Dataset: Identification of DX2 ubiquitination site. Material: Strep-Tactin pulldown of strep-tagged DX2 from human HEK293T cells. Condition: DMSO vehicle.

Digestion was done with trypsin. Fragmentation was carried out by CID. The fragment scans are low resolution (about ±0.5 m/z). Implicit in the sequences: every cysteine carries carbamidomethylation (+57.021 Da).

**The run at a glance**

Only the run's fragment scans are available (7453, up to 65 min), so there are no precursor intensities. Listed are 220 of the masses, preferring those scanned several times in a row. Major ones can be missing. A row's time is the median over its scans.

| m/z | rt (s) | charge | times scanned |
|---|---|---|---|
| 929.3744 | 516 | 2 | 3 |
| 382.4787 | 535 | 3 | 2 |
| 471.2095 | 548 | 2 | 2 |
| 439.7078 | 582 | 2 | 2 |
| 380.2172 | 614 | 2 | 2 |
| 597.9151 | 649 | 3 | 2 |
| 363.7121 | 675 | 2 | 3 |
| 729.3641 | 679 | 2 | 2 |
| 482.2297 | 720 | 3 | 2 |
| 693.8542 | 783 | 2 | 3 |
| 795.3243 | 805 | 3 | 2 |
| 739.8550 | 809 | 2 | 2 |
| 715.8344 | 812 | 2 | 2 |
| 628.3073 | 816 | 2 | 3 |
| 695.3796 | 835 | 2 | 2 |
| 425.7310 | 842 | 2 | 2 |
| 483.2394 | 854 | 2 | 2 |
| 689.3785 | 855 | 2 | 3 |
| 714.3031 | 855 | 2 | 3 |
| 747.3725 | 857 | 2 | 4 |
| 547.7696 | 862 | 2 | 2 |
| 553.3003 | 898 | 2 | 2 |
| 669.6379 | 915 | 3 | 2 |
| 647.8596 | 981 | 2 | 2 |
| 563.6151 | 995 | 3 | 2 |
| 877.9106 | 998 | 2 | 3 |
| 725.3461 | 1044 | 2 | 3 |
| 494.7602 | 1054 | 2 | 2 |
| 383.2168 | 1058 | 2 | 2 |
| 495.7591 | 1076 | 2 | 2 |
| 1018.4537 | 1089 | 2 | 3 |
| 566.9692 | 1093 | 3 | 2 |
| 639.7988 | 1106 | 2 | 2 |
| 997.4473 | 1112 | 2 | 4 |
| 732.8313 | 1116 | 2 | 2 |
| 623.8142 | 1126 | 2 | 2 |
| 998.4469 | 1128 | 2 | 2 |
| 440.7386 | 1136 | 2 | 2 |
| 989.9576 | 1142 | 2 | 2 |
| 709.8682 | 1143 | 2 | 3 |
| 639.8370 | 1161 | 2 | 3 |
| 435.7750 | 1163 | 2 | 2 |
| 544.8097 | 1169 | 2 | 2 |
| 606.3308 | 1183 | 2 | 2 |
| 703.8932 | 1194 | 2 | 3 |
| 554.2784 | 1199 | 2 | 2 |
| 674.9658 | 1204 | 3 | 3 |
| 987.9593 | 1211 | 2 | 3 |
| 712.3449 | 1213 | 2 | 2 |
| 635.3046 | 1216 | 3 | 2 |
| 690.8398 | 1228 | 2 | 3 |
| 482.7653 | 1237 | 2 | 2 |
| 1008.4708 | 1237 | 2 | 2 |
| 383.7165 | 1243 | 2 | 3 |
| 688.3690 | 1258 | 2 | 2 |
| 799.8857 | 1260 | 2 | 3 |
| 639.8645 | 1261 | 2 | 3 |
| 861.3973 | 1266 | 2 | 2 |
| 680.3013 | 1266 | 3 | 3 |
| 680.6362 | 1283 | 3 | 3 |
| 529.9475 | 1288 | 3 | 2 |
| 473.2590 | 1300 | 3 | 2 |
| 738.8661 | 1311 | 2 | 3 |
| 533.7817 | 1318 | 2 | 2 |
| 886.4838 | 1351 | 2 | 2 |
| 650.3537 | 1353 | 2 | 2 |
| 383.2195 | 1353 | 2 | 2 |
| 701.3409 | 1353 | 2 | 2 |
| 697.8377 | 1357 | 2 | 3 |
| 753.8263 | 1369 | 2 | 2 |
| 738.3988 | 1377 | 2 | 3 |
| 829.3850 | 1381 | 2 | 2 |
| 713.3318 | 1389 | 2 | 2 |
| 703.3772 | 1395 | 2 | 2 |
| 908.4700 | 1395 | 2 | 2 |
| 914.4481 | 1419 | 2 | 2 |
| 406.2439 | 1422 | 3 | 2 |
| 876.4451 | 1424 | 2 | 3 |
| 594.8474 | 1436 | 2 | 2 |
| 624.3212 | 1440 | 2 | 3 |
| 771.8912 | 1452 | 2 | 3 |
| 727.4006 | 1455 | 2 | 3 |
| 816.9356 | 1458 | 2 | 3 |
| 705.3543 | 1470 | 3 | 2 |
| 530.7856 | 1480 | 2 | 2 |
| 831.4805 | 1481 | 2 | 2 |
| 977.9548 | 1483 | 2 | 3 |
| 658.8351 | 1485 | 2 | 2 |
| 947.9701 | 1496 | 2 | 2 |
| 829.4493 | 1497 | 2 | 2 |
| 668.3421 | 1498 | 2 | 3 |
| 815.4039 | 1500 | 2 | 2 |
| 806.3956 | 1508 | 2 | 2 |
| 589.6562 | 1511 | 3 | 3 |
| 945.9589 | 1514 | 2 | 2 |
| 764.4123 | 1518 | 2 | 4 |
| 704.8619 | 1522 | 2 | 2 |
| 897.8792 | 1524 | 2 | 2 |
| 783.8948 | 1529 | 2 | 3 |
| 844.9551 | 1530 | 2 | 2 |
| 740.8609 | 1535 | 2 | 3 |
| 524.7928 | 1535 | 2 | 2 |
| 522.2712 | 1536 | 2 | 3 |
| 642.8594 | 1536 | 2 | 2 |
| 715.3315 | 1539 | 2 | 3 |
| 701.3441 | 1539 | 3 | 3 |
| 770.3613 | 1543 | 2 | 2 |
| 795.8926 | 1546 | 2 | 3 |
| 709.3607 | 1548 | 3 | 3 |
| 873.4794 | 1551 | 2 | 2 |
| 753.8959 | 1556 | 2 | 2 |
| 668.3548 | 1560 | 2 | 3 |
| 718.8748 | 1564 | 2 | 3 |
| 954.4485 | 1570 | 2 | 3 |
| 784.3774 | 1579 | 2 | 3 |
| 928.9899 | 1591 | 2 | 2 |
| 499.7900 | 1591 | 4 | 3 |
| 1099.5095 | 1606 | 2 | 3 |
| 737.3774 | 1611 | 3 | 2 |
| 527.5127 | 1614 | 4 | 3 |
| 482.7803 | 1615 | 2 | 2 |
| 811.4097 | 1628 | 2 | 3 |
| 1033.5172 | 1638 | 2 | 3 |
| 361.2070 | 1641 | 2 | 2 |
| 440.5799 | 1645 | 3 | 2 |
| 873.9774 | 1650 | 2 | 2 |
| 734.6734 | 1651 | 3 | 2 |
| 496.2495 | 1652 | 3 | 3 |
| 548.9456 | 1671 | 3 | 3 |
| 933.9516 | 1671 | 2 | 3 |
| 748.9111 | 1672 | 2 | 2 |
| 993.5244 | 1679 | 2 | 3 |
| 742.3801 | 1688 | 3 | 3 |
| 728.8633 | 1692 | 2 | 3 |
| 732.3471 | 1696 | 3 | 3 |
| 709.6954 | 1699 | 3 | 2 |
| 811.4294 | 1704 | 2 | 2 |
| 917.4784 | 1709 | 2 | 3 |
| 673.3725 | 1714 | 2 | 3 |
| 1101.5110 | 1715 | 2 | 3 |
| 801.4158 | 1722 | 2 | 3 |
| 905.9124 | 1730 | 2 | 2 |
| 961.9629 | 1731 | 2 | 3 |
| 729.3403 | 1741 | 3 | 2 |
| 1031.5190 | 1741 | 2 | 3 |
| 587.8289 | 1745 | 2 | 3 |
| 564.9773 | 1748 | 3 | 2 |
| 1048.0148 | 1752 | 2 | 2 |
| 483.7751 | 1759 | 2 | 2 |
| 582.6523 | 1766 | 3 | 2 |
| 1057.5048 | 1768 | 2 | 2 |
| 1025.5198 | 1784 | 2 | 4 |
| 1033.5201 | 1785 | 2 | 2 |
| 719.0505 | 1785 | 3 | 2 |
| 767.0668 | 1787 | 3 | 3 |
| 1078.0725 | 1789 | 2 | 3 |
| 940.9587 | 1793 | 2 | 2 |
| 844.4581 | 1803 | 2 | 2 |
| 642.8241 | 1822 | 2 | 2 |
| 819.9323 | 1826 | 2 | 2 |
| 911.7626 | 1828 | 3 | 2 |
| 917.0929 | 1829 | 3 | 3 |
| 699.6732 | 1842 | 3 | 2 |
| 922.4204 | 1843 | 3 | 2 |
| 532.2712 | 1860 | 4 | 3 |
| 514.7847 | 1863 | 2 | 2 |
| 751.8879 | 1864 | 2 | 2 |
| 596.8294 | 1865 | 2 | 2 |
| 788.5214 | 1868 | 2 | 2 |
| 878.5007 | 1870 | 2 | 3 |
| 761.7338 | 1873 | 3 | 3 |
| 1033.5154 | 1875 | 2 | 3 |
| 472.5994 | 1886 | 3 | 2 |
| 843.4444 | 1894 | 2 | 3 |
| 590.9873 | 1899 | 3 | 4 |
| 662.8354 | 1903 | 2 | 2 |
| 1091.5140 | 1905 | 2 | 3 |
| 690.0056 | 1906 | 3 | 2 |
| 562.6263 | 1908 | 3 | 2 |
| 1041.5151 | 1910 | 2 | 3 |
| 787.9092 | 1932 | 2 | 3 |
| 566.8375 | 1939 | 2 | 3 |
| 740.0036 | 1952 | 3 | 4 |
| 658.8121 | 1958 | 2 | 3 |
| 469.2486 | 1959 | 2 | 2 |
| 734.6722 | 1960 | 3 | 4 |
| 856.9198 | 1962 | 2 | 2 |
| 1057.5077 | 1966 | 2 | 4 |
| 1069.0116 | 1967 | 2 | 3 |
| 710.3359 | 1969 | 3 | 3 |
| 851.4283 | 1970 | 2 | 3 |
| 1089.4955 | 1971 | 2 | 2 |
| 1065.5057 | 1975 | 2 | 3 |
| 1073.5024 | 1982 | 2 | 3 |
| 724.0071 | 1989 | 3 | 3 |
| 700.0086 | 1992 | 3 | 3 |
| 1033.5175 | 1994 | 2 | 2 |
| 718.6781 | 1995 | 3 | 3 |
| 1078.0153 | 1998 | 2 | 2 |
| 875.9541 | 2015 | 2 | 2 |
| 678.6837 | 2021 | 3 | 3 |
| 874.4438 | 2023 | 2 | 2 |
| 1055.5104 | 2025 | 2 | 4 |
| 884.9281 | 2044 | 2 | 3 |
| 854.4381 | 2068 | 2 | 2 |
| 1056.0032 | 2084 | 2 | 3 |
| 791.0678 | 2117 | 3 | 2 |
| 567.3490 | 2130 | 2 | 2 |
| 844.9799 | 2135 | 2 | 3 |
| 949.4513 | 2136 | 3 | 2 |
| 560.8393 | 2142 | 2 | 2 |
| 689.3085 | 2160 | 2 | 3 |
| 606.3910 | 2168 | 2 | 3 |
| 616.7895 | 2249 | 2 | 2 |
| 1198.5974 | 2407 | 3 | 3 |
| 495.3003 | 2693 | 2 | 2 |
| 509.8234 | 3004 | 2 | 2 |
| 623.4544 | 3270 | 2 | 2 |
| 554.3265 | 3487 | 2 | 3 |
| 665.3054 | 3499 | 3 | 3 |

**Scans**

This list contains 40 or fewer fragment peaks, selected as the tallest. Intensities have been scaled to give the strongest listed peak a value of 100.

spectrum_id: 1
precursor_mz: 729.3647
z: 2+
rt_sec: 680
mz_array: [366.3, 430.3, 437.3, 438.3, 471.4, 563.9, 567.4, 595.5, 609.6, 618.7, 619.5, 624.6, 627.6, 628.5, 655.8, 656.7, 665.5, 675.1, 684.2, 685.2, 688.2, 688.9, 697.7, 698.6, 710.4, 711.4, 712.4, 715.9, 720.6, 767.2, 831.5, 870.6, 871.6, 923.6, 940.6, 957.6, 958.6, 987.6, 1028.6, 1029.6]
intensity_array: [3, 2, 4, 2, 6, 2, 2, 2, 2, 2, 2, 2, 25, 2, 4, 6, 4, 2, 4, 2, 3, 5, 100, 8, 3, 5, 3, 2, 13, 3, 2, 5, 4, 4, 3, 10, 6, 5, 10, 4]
Assigned peaks: [(471.4, "y4"), (870.6, "y8"), (957.6, "y9"), (1028.6, "y10"), (430.3, "b5"), (987.6, "b11"), (940.6, "y9-NH3"), (627.6, "y5 or y13++"), (720.6, "parent-H2O++"), (958.6, "y9 13C"), (1029.6, "y10 13C")]
Candidate sequences:
1. M[Oxidation]GPGAASGGERPNLK	secure
Source protein: Ras-related protein Rab-1B (RAB1B, Q9H0U4) (or a close relative)

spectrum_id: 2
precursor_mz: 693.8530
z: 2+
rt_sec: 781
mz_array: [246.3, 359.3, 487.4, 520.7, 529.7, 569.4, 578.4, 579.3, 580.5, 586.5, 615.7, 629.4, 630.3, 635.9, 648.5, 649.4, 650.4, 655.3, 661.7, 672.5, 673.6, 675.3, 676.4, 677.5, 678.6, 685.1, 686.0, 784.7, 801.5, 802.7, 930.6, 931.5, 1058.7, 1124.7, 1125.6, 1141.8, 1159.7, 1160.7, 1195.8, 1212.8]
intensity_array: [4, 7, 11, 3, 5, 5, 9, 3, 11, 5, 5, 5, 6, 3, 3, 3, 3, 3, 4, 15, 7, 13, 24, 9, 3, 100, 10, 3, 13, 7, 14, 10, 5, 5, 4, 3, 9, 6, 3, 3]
Assigned peaks: [(246.3, "y2"), (359.3, "y3"), (487.4, "y4"), (615.7, "y5"), (672.5, "y6"), (801.5, "y7"), (930.6, "y8"), (1058.7, "y9"), (1159.7, "y10"), (580.5, "y10++"), (586.5, "b5"), (1212.8, "b11"), (569.4, "b5-NH3"), (1124.7, "b10-NH3"), (1195.8, "b11-NH3"), (685.1, "parent-H2O++"), (673.6, "y6 13C"), (931.5, "y8 13C"), (1125.6, "b10-NH3 13C"), (1160.7, "y10 13C")]
Candidate sequences:
1. QVTQEEGQQLAR	secure
Source protein: Ras-related protein R-Ras2 (RRAS2, P62070)

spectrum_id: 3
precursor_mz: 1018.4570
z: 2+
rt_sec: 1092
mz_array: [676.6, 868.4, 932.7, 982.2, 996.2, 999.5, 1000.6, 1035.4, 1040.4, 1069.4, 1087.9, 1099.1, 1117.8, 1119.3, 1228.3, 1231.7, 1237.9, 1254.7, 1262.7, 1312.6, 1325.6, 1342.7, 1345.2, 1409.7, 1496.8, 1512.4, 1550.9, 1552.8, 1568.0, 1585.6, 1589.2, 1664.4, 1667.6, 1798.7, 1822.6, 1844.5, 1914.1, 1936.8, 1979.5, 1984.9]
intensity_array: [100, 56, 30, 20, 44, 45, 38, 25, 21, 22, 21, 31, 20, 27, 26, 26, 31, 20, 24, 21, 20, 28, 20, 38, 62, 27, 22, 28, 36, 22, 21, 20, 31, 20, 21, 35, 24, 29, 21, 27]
Assigned peaks: [(676.6, "y6"), (1035.4, "y9"), (1237.9, "y11"), (1409.7, "y13"), (1496.8, "y14"), (1568.0, "y15"), (932.7, "y18++"), (1231.7, "b13"), (1550.9, "y15-NH3"), (1342.7, "b14-H2O"), (868.4, "y17++ or b10-H2O")]
Candidate sequences:
1. GDQPAASGDSDDDEPPPLPR	probable
Source protein: Membrane-associated progesterone receptor component 1 (PGRMC1, O00264)

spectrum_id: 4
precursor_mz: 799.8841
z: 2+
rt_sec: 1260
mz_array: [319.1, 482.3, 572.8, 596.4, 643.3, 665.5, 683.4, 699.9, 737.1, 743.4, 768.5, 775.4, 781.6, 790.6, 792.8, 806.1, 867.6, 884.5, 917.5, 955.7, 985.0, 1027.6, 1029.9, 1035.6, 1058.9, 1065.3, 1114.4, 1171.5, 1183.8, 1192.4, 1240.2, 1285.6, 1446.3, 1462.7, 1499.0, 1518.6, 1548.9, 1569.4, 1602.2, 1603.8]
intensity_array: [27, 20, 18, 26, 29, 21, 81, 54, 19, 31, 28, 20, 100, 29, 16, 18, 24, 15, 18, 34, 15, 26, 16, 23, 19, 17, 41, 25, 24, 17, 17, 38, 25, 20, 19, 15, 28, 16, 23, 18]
Assigned peaks: [(319.1, "y3"), (482.3, "y4"), (596.4, "y6"), (683.4, "y7"), (867.6, "y9"), (1027.6, "y10"), (1114.4, "y11"), (1171.5, "y12"), (1285.6, "y14"), (643.3, "y14++"), (699.9, "y15++"), (743.4, "y16++"), (665.5, "y7-H2O"), (775.4, "a9")]
Candidate sequences:
1. ISIGGGSCAISGGYGSR	secure
Source protein: Keratin, type II cytoskeletal 6A (KRT6A, P02538) (or a close relative), a common contaminant

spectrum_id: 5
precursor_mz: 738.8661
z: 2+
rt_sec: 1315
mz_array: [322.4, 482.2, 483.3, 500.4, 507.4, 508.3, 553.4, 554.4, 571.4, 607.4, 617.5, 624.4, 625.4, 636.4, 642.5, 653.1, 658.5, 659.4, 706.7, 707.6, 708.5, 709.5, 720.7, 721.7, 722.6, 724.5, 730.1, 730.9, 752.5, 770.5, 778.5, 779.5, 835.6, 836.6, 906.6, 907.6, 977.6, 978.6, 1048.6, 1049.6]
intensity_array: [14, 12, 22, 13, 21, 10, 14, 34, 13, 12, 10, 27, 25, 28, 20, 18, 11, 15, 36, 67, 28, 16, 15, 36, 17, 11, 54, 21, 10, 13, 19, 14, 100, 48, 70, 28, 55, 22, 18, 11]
Assigned peaks: [(322.4, "y2"), (507.4, "y4"), (636.4, "y5"), (707.6, "y6"), (778.5, "y7"), (835.6, "y8"), (906.6, "y9"), (977.6, "y10"), (1048.6, "y11"), (617.5, "y13++"), (653.1, "y14++"), (500.4, "b6"), (571.4, "b7"), (642.5, "b8"), (770.5, "b10"), (483.3, "b6-NH3"), (553.4, "b7-H2O"), (554.4, "b7-NH3"), (624.4, "b8-H2O"), (752.5, "b10-H2O"), (730.1, "parent-H2O++"), (708.5, "y6 13C"), (836.6, "y8 13C"), (907.6, "y9 13C"), (978.6, "y10 13C"), (1049.6, "y11 13C")]
Candidate sequences:
1. TAAANAAAGAAENAFR	secure
Source protein: Secretory carrier-associated membrane protein 3 (SCAMP3, O14828)

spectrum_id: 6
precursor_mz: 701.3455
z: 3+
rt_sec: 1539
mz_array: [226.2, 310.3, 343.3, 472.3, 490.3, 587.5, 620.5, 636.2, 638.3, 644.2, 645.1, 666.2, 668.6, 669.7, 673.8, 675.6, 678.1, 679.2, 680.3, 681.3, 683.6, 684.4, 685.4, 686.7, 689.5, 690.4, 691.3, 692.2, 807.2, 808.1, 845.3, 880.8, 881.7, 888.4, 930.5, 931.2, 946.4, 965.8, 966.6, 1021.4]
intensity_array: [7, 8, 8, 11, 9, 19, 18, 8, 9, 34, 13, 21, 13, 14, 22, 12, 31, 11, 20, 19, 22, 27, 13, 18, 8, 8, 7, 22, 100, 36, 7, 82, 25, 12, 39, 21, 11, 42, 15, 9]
Assigned peaks: [(310.3, "y2"), (807.2, "y14++"), (880.8, "y15++"), (620.5, "y16+++"), (965.8, "y17++"), (644.2, "y17+++"), (678.1, "y18+++"), (343.3, "b4"), (490.3, "b5"), (226.2, "b3-H2O"), (472.3, "b5-H2O"), (684.4, "b7-H2O"), (587.5, "b6 or y15+++"), (685.4, "b7-H2O 13C")]
Candidate sequences:
1. ATAVM[Oxidation]PDGQFKDISLSDYK	probable
Source protein: Peroxiredoxin-1 (PRDX1, Q06830)

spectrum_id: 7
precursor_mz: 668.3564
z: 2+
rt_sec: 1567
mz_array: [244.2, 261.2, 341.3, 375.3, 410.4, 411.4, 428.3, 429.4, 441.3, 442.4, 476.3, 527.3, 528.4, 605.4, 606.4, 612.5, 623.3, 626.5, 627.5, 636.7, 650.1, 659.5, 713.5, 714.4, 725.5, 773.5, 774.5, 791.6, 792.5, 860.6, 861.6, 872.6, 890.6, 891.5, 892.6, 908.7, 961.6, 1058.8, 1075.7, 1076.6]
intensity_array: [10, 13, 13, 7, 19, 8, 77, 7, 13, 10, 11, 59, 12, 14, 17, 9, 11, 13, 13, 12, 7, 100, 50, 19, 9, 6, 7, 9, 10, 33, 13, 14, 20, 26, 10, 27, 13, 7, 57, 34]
Assigned peaks: [(244.2, "y2"), (428.3, "y4"), (527.3, "y5"), (626.5, "y6"), (713.5, "y7"), (860.6, "y8"), (961.6, "y9"), (1075.7, "y10"), (261.2, "b2"), (375.3, "b3"), (476.3, "b4"), (623.3, "b5"), (908.7, "b8"), (410.4, "y4-H2O"), (1058.8, "y10-NH3"), (605.4, "b5-H2O"), (606.4, "b5-NH3"), (792.5, "b7-NH3"), (890.6, "b8-H2O"), (891.5, "b8-NH3"), (659.5, "parent-H2O++"), (429.4, "y4 13C"), (528.4, "y5 13C"), (714.4, "y7 13C"), (861.6, "y8 13C"), (892.6, "b8-NH3 13C"), (1076.6, "y10 13C")]
Candidate sequences:
1. IM[Oxidation]NTFSVVPSPK	secure
Source protein: Tubulin beta chain (TUBB, P07437) (or a close relative)

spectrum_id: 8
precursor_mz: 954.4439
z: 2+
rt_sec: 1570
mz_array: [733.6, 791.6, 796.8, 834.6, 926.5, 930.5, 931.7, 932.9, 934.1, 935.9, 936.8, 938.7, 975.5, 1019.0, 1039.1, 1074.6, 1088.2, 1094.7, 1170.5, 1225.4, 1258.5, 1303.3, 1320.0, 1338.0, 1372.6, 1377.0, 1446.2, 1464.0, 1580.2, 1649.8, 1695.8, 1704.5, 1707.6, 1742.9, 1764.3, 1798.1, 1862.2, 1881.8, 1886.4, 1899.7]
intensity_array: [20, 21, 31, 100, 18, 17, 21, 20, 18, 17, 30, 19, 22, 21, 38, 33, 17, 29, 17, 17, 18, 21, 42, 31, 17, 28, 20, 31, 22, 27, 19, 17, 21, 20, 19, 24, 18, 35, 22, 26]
Assigned peaks: [(733.6, "y6"), (834.6, "y7"), (1094.7, "y9"), (1320.0, "y11"), (1377.0, "y12"), (1464.0, "y13"), (1074.6, "b9")]
Candidate sequences:
1. WEESGPQFITNSEEVR	probable
Source protein: Mitotic spindle assembly checkpoint protein MAD2A (MAD2L1, Q13257)

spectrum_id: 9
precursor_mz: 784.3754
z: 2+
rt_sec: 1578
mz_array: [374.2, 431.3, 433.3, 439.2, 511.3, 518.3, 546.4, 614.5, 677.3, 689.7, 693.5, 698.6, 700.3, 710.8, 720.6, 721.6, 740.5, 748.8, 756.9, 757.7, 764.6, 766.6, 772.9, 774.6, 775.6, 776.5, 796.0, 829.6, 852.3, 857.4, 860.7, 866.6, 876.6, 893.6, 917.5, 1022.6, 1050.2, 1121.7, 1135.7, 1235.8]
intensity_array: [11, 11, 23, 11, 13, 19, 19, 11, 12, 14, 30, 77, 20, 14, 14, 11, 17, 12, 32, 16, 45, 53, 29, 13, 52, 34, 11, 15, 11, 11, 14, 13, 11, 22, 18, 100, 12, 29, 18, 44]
Assigned peaks: [(433.3, "y4"), (693.5, "y6"), (764.6, "y7"), (893.6, "y8"), (1121.7, "y10"), (1235.8, "y11"), (698.6, "y12++"), (1135.7, "b10"), (876.6, "y8-NH3"), (857.4, "b8-H2O"), (518.3, "a5"), (546.4, "b5 or y5"), (1022.6, "y9 or b9"), (775.6, "parent-H2O++")]
Candidate sequences:
1. TACNVEEAFINTAK	secure
Source protein: Ras-related protein Rab-2B (RAB2B, Q8WUD1)

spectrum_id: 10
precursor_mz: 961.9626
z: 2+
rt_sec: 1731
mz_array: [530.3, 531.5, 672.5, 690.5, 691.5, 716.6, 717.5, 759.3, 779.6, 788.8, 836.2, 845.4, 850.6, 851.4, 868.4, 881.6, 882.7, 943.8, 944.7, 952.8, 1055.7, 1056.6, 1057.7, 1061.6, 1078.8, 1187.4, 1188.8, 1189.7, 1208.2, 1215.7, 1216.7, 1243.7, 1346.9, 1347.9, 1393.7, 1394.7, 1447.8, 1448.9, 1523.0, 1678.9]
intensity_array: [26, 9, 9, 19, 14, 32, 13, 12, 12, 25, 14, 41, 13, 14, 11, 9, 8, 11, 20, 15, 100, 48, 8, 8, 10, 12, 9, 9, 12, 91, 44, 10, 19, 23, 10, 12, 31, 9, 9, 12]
Assigned peaks: [(530.3, "y5"), (716.6, "y7"), (845.4, "y8"), (1055.7, "y10"), (1215.7, "y11"), (1346.9, "y12"), (1447.8, "y13"), (788.8, "y14++"), (868.4, "b7"), (1078.8, "b9"), (1393.7, "b12"), (779.6, "y14-H2O++"), (836.2, "y15-H2O++"), (690.5, "b6-H2O"), (850.6, "b7-H2O"), (851.4, "b7-NH3"), (1061.6, "b9-NH3"), (952.8, "parent-H2O++"), (531.5, "y5 13C"), (717.5, "y7 13C"), (1056.6, "y10 13C"), (1216.7, "y11 13C"), (1448.9, "y13 13C")]
Candidate sequences:
1. FSIQTMCPIEGEGNIAR	secure
Source protein: Aminoacyl tRNA synthase complex-interacting multifunctional protein 2 (AIMP2, Q13155)

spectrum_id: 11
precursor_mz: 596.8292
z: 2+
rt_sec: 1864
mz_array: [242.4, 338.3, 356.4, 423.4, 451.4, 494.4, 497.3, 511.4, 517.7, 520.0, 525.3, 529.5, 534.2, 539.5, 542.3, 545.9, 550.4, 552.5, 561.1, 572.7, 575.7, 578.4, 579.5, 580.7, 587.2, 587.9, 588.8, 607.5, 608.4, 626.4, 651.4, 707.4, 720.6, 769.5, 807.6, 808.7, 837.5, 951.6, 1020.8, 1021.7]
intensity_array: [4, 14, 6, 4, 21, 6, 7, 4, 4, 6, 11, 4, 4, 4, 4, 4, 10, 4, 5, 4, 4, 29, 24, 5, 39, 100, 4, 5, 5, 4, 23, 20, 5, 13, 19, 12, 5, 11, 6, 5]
Assigned peaks: [(451.4, "y3"), (550.4, "y4"), (651.4, "y5"), (951.6, "y7"), (242.4, "b2"), (356.4, "b3"), (542.3, "b4"), (525.3, "b4-NH3"), (626.4, "b5-NH3"), (338.3, "y2 or b3-H2O"), (587.9, "parent-H2O++")]
Candidate sequences:
1. QINWTVLYR	secure
Source protein: Large ribosomal subunit protein eL24 (RPL24, P83731)

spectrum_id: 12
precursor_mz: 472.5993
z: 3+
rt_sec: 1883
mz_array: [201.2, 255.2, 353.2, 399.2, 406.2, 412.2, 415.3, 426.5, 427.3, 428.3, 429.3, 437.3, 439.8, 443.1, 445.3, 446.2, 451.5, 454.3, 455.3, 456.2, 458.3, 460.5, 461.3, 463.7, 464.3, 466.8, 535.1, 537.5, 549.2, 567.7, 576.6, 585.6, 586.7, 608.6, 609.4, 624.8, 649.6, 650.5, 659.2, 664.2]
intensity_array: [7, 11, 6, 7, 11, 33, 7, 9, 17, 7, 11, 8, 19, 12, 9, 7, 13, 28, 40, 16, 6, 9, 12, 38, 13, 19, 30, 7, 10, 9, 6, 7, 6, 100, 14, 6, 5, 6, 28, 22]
Assigned peaks: [(535.1, "y9++"), (608.6, "y10++"), (406.2, "y10+++"), (659.2, "y11++"), (439.8, "y11+++"), (201.2, "b2"), (461.3, "b4"), (437.3, "b8-H2O++"), (466.8, "parent-H2O+++")]
Candidate sequences:
1. VTM[Oxidation]LFLGLHNVR	favoured
Source protein: Aspartate--tRNA ligase, cytoplasmic (DARS1, P14868), if the peptide is right

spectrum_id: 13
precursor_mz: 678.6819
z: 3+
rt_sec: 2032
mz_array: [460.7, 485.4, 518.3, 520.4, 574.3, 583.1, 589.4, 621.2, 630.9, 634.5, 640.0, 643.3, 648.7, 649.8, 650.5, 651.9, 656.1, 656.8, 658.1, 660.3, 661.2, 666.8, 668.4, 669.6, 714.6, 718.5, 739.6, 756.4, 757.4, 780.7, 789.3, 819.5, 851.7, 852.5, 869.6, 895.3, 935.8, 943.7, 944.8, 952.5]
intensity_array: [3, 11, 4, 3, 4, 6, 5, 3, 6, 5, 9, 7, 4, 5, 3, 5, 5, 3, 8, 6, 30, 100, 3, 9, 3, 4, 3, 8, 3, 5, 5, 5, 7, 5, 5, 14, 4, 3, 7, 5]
Assigned peaks: [(518.3, "y4"), (589.4, "y5"), (718.5, "y6"), (819.5, "y7"), (640.0, "y12++"), (756.4, "b6"), (869.6, "b7"), (895.3, "y16-H2O++"), (757.4, "b6 13C")]
Candidate sequences:
1. INTQWLLTSGTTEANAWK	secure
Source protein: Streptavidin (P22629, Streptomyces avidinii), a common contaminant

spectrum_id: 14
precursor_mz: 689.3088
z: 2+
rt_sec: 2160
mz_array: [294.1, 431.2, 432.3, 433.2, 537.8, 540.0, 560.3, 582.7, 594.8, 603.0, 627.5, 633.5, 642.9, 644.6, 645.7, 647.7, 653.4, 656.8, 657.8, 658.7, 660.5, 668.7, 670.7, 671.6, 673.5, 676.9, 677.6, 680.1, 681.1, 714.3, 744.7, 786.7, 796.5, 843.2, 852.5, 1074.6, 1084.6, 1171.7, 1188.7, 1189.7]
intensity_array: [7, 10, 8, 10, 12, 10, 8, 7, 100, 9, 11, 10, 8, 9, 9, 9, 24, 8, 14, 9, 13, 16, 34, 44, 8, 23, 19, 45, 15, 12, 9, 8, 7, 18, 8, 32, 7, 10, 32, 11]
Assigned peaks: [(294.1, "y2"), (1074.6, "y8"), (537.8, "y8++"), (1188.7, "y9"), (594.8, "y9++"), (1084.6, "b8"), (680.1, "parent-H2O++"), (1189.7, "y9 13C")]
Candidate sequences:
1. [Acetyl]-M[Oxidation]NPEYDYLFK	favoured
Source protein: Ras-related protein Rab-1A (RAB1A, P62820) (or a close relative), if the peptide is right

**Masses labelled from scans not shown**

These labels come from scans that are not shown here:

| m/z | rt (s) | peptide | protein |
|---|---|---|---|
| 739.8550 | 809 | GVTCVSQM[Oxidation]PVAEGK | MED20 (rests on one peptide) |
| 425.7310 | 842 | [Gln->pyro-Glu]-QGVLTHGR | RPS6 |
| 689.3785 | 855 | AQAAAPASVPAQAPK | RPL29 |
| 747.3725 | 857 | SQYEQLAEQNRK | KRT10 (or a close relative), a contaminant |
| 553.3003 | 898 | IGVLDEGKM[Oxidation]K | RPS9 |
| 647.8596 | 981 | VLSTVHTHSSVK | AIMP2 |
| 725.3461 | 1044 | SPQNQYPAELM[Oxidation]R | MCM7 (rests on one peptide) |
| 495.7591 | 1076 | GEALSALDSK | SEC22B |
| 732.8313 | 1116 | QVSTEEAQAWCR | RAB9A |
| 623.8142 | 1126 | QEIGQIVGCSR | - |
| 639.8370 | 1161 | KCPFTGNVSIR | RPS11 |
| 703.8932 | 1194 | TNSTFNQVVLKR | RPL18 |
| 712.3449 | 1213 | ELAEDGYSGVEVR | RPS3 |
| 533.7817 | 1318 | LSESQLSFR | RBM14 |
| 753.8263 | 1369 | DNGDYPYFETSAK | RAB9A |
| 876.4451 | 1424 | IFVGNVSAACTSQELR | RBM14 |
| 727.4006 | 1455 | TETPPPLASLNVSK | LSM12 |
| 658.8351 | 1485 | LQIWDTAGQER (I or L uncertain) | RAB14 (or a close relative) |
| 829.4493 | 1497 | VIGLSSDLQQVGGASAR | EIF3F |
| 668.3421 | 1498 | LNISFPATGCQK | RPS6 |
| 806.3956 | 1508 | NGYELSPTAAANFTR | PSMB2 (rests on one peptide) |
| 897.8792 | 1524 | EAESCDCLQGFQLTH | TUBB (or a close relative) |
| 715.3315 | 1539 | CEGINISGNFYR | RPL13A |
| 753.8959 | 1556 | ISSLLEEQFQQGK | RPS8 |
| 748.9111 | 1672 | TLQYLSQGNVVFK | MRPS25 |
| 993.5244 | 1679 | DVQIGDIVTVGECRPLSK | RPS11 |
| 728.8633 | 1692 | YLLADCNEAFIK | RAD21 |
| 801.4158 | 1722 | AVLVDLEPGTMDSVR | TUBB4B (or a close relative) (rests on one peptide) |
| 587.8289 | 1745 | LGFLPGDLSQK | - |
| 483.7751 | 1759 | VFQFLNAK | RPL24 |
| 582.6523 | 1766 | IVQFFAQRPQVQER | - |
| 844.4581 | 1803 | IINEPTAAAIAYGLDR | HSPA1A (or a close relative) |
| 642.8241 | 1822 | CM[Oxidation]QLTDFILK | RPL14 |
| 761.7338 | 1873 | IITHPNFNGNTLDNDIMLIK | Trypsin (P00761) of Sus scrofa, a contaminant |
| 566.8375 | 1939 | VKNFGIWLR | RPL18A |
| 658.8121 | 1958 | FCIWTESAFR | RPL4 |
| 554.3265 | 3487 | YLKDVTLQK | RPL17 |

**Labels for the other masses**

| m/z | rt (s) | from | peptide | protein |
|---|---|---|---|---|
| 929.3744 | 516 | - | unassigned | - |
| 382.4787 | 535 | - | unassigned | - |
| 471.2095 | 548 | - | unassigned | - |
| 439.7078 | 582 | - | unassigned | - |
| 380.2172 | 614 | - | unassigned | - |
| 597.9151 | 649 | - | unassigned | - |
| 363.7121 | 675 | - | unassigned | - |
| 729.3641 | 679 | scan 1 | M[Oxidation]GPGAASGGERPNLK | RAB1B (or a close relative) |
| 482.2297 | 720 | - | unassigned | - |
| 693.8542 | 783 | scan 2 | QVTQEEGQQLAR | RRAS2 |
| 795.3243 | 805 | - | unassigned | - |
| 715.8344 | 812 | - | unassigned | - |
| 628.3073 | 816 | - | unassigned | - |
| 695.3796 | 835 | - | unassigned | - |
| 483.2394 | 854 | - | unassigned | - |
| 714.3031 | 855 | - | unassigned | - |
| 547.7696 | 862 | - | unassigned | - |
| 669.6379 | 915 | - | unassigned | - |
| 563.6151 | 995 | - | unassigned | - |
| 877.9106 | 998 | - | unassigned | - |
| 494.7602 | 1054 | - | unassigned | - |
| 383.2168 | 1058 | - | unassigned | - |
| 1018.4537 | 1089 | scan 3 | GDQPAASGDSDDDEPPPLPR | PGRMC1 |
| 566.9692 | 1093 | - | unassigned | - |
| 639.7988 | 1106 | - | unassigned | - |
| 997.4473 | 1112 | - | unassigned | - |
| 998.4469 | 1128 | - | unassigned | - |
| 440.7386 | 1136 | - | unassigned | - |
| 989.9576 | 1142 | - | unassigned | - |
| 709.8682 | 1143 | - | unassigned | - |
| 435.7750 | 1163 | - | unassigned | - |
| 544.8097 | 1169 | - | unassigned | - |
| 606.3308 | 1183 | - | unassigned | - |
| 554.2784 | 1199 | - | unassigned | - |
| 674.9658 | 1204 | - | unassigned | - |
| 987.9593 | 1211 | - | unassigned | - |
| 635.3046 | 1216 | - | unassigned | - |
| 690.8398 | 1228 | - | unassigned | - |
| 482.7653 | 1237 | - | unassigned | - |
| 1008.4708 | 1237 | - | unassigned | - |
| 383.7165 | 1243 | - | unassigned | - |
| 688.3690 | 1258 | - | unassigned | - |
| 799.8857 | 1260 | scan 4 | ISIGGGSCAISGGYGSR | KRT6A (or a close relative), a contaminant |
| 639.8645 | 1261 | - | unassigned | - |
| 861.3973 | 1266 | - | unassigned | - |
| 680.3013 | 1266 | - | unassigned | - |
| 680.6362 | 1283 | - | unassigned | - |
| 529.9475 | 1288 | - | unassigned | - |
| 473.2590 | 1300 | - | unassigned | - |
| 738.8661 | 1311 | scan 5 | TAAANAAAGAAENAFR | SCAMP3 |
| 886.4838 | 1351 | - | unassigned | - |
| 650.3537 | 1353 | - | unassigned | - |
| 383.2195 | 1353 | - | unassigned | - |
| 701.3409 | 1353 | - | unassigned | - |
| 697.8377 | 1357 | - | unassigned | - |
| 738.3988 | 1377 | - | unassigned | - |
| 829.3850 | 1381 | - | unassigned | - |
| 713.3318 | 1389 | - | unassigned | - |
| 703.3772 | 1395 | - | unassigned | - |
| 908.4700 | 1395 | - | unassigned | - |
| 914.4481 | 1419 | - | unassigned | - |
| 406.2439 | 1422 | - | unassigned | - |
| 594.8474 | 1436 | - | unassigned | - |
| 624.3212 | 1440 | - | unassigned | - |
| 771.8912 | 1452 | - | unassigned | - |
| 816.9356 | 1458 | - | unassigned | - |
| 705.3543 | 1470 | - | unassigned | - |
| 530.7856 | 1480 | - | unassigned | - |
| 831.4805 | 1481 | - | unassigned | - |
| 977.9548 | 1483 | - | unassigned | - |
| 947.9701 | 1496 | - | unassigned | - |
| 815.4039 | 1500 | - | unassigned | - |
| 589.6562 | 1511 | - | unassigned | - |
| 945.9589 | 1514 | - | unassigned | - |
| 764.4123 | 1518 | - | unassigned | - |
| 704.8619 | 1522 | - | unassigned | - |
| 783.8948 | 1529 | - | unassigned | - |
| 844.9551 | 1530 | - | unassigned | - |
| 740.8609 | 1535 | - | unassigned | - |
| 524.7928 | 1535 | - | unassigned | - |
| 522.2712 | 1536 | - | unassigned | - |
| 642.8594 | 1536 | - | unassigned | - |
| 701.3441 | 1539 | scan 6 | ATAVM[Oxidation]PDGQFKDISLSDYK | PRDX1 |
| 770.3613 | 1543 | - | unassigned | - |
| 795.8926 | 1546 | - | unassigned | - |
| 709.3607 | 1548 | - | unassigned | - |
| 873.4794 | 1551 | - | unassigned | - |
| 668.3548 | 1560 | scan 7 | IM[Oxidation]NTFSVVPSPK | TUBB (or a close relative) |
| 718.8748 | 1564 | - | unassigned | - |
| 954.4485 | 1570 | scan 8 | WEESGPQFITNSEEVR | MAD2L1 |
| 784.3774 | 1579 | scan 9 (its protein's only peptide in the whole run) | TACNVEEAFINTAK | RAB2B (rests on one peptide) |
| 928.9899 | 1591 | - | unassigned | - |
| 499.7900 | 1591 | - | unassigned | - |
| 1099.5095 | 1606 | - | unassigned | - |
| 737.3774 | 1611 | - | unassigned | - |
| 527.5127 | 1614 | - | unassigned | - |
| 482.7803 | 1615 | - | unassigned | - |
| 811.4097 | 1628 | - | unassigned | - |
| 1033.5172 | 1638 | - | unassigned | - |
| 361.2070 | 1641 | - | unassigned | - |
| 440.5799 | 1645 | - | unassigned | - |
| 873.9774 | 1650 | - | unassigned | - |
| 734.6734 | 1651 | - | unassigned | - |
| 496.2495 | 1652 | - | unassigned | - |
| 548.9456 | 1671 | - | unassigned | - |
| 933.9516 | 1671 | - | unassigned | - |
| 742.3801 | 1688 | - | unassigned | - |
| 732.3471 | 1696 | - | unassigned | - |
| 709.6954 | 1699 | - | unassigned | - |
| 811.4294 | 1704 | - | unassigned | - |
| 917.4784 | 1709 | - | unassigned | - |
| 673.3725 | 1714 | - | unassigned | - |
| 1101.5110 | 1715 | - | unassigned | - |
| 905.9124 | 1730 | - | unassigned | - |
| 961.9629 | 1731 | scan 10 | FSIQTMCPIEGEGNIAR | AIMP2 |
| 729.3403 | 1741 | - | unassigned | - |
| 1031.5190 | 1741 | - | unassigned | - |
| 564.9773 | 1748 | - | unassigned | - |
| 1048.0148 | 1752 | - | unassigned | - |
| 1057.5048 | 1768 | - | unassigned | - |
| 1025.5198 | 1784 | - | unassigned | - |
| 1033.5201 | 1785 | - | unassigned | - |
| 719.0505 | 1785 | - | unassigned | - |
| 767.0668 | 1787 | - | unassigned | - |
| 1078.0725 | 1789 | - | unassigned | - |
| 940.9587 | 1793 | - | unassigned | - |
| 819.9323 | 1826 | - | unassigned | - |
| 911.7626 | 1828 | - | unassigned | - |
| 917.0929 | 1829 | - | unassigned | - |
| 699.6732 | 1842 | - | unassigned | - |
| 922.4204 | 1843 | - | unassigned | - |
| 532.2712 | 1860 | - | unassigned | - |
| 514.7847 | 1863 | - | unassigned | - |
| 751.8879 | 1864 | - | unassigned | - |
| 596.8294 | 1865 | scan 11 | QINWTVLYR | RPL24 |
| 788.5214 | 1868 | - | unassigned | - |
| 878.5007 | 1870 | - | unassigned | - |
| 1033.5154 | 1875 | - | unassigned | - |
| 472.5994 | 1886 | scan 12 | VTM[Oxidation]LFLGLHNVR (uncertain) | DARS1, if the peptide is right |
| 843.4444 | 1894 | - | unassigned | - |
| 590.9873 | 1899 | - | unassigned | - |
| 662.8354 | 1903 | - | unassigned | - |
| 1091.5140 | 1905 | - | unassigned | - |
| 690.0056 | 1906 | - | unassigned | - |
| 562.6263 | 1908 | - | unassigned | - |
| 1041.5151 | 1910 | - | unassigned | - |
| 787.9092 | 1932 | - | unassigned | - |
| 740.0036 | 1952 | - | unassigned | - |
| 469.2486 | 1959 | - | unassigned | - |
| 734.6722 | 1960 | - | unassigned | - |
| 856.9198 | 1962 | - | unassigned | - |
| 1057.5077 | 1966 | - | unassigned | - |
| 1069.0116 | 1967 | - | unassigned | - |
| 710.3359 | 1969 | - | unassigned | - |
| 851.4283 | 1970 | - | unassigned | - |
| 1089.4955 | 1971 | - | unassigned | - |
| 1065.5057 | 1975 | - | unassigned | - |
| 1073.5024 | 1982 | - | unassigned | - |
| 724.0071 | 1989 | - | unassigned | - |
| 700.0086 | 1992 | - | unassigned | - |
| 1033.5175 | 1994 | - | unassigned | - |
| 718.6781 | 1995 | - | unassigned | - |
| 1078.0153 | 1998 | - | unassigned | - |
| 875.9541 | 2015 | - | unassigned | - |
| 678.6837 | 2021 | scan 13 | INTQWLLTSGTTEANAWK | Streptavidin (P22629) of Streptomyces avidinii, a contaminant |
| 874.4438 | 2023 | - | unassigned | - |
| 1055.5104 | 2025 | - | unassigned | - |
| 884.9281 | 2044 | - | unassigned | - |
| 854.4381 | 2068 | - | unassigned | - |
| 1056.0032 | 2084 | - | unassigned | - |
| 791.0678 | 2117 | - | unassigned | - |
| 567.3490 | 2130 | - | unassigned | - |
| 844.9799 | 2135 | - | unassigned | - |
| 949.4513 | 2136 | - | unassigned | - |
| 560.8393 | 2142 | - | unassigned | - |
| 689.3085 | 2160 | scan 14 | [Acetyl]-M[Oxidation]NPEYDYLFK (uncertain) | RAB1A (or a close relative), if the peptide is right |
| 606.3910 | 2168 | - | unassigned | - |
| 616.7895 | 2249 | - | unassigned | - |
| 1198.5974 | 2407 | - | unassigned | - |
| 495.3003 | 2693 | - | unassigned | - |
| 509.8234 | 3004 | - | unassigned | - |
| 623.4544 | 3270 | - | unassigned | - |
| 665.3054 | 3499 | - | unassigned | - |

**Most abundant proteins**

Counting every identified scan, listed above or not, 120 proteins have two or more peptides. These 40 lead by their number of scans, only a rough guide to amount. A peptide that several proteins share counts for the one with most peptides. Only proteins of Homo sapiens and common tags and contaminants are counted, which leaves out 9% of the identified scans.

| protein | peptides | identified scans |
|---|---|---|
| Streptavidin (P22629, Streptomyces avidinii), a common contaminant | 6 | 46 |
| Keratin, type II cytoskeletal 1 (KRT1, P04264), a common contaminant | 21 | 25 |
| Large ribosomal subunit protein uL16 (RPL10, P27635) | 9 | 22 |
| Tubulin beta chain (TUBB, P07437) | 10 | 21 |
| Small ribosomal subunit protein uS4 (RPS9, P46781) | 14 | 18 |
| Aminoacyl tRNA synthase complex-interacting multifunctional protein 2 (AIMP2, Q13155) | 10 | 18 |
| Large ribosomal subunit protein eL24 (RPL24, P83731) | 9 | 18 |
| Keratin, type I cytoskeletal 10 (KRT10, P13645), a common contaminant | 12 | 16 |
| Keratin, type I cytoskeletal 9 (KRT9, P35527), a common contaminant | 11 | 15 |
| Large ribosomal subunit protein uL5 (RPL11, P62913) | 7 | 14 |
| Peroxiredoxin-1 (PRDX1, Q06830) | 11 | 13 |
| Large ribosomal subunit protein eL21 (RPL21, P46778) | 7 | 13 |
| Tubulin alpha-1A chain (TUBA1A, Q71U36) (or a close relative) | 8 | 12 |
| Large ribosomal subunit protein eL20 (RPL18A, Q02543) | 7 | 12 |
| Small ribosomal subunit protein uS17 (RPS11, P62280) | 9 | 11 |
| Large ribosomal subunit protein uL24 (RPL26, P61254) | 8 | 11 |
| Large ribosomal subunit protein eL18 (RPL18, Q07020) | 6 | 11 |
| Ras-related protein Rab-14 (RAB14, P61106) | 8 | 10 |
| Large ribosomal subunit protein uL13 (RPL13A, P40429) | 6 | 9 |
| Large ribosomal subunit protein uL22 (RPL17, P18621) | 6 | 8 |
| Large ribosomal subunit protein uL6 (RPL9, P32969) | 5 | 8 |
| Aspartate--tRNA ligase, cytoplasmic (DARS1, P14868) | 5 | 8 |
| Aminoacyl tRNA synthase complex-interacting multifunctional protein 1 (AIMP1, Q12904) | 5 | 8 |
| Trypsin (P00761, Sus scrofa), a common contaminant | 4 | 8 |
| Large ribosomal subunit protein eL14 (RPL14, P50914) | 3 | 8 |
| Small ribosomal subunit protein eS7 (RPS7, P62081) | 6 | 7 |
| Protein-L-isoaspartate(D-aspartate) O-methyltransferase (PCMT1, P22061) | 6 | 7 |
| Ras-related protein Rab-1A (RAB1A, P62820) | 6 | 7 |
| Large ribosomal subunit protein eL15 (RPL15, P61313) | 6 | 7 |
| Keratin, type I cytoskeletal 16 (KRT16, P08779), a common contaminant | 6 | 6 |
| Ras-related protein Rab-5C (RAB5C, P51148) | 4 | 6 |
| Heat shock 70 kDa protein 1A (HSPA1A, P0DMV8) | 4 | 6 |
| Large ribosomal subunit protein eL13 (RPL13, P26373) | 3 | 6 |
| Large ribosomal subunit protein eL29 (RPL29, P47914) | 2 | 6 |
| ADP/ATP translocase 2 (SLC25A5, P05141) | 5 | 5 |
| Keratin, type II cytoskeletal 5 (KRT5, P13647), a common contaminant | 5 | 5 |
| Ras-related protein Rab-18 (RAB18, Q9NP72) | 5 | 5 |
| Large ribosomal subunit protein uL23 (RPL23A, P62750) | 5 | 5 |
| Eukaryotic translation elongation factor 1 epsilon-1 (EEF1E1, O43324) | 5 | 5 |
| Small ribosomal subunit protein uS3 (RPS3, P23396) | 5 | 5 |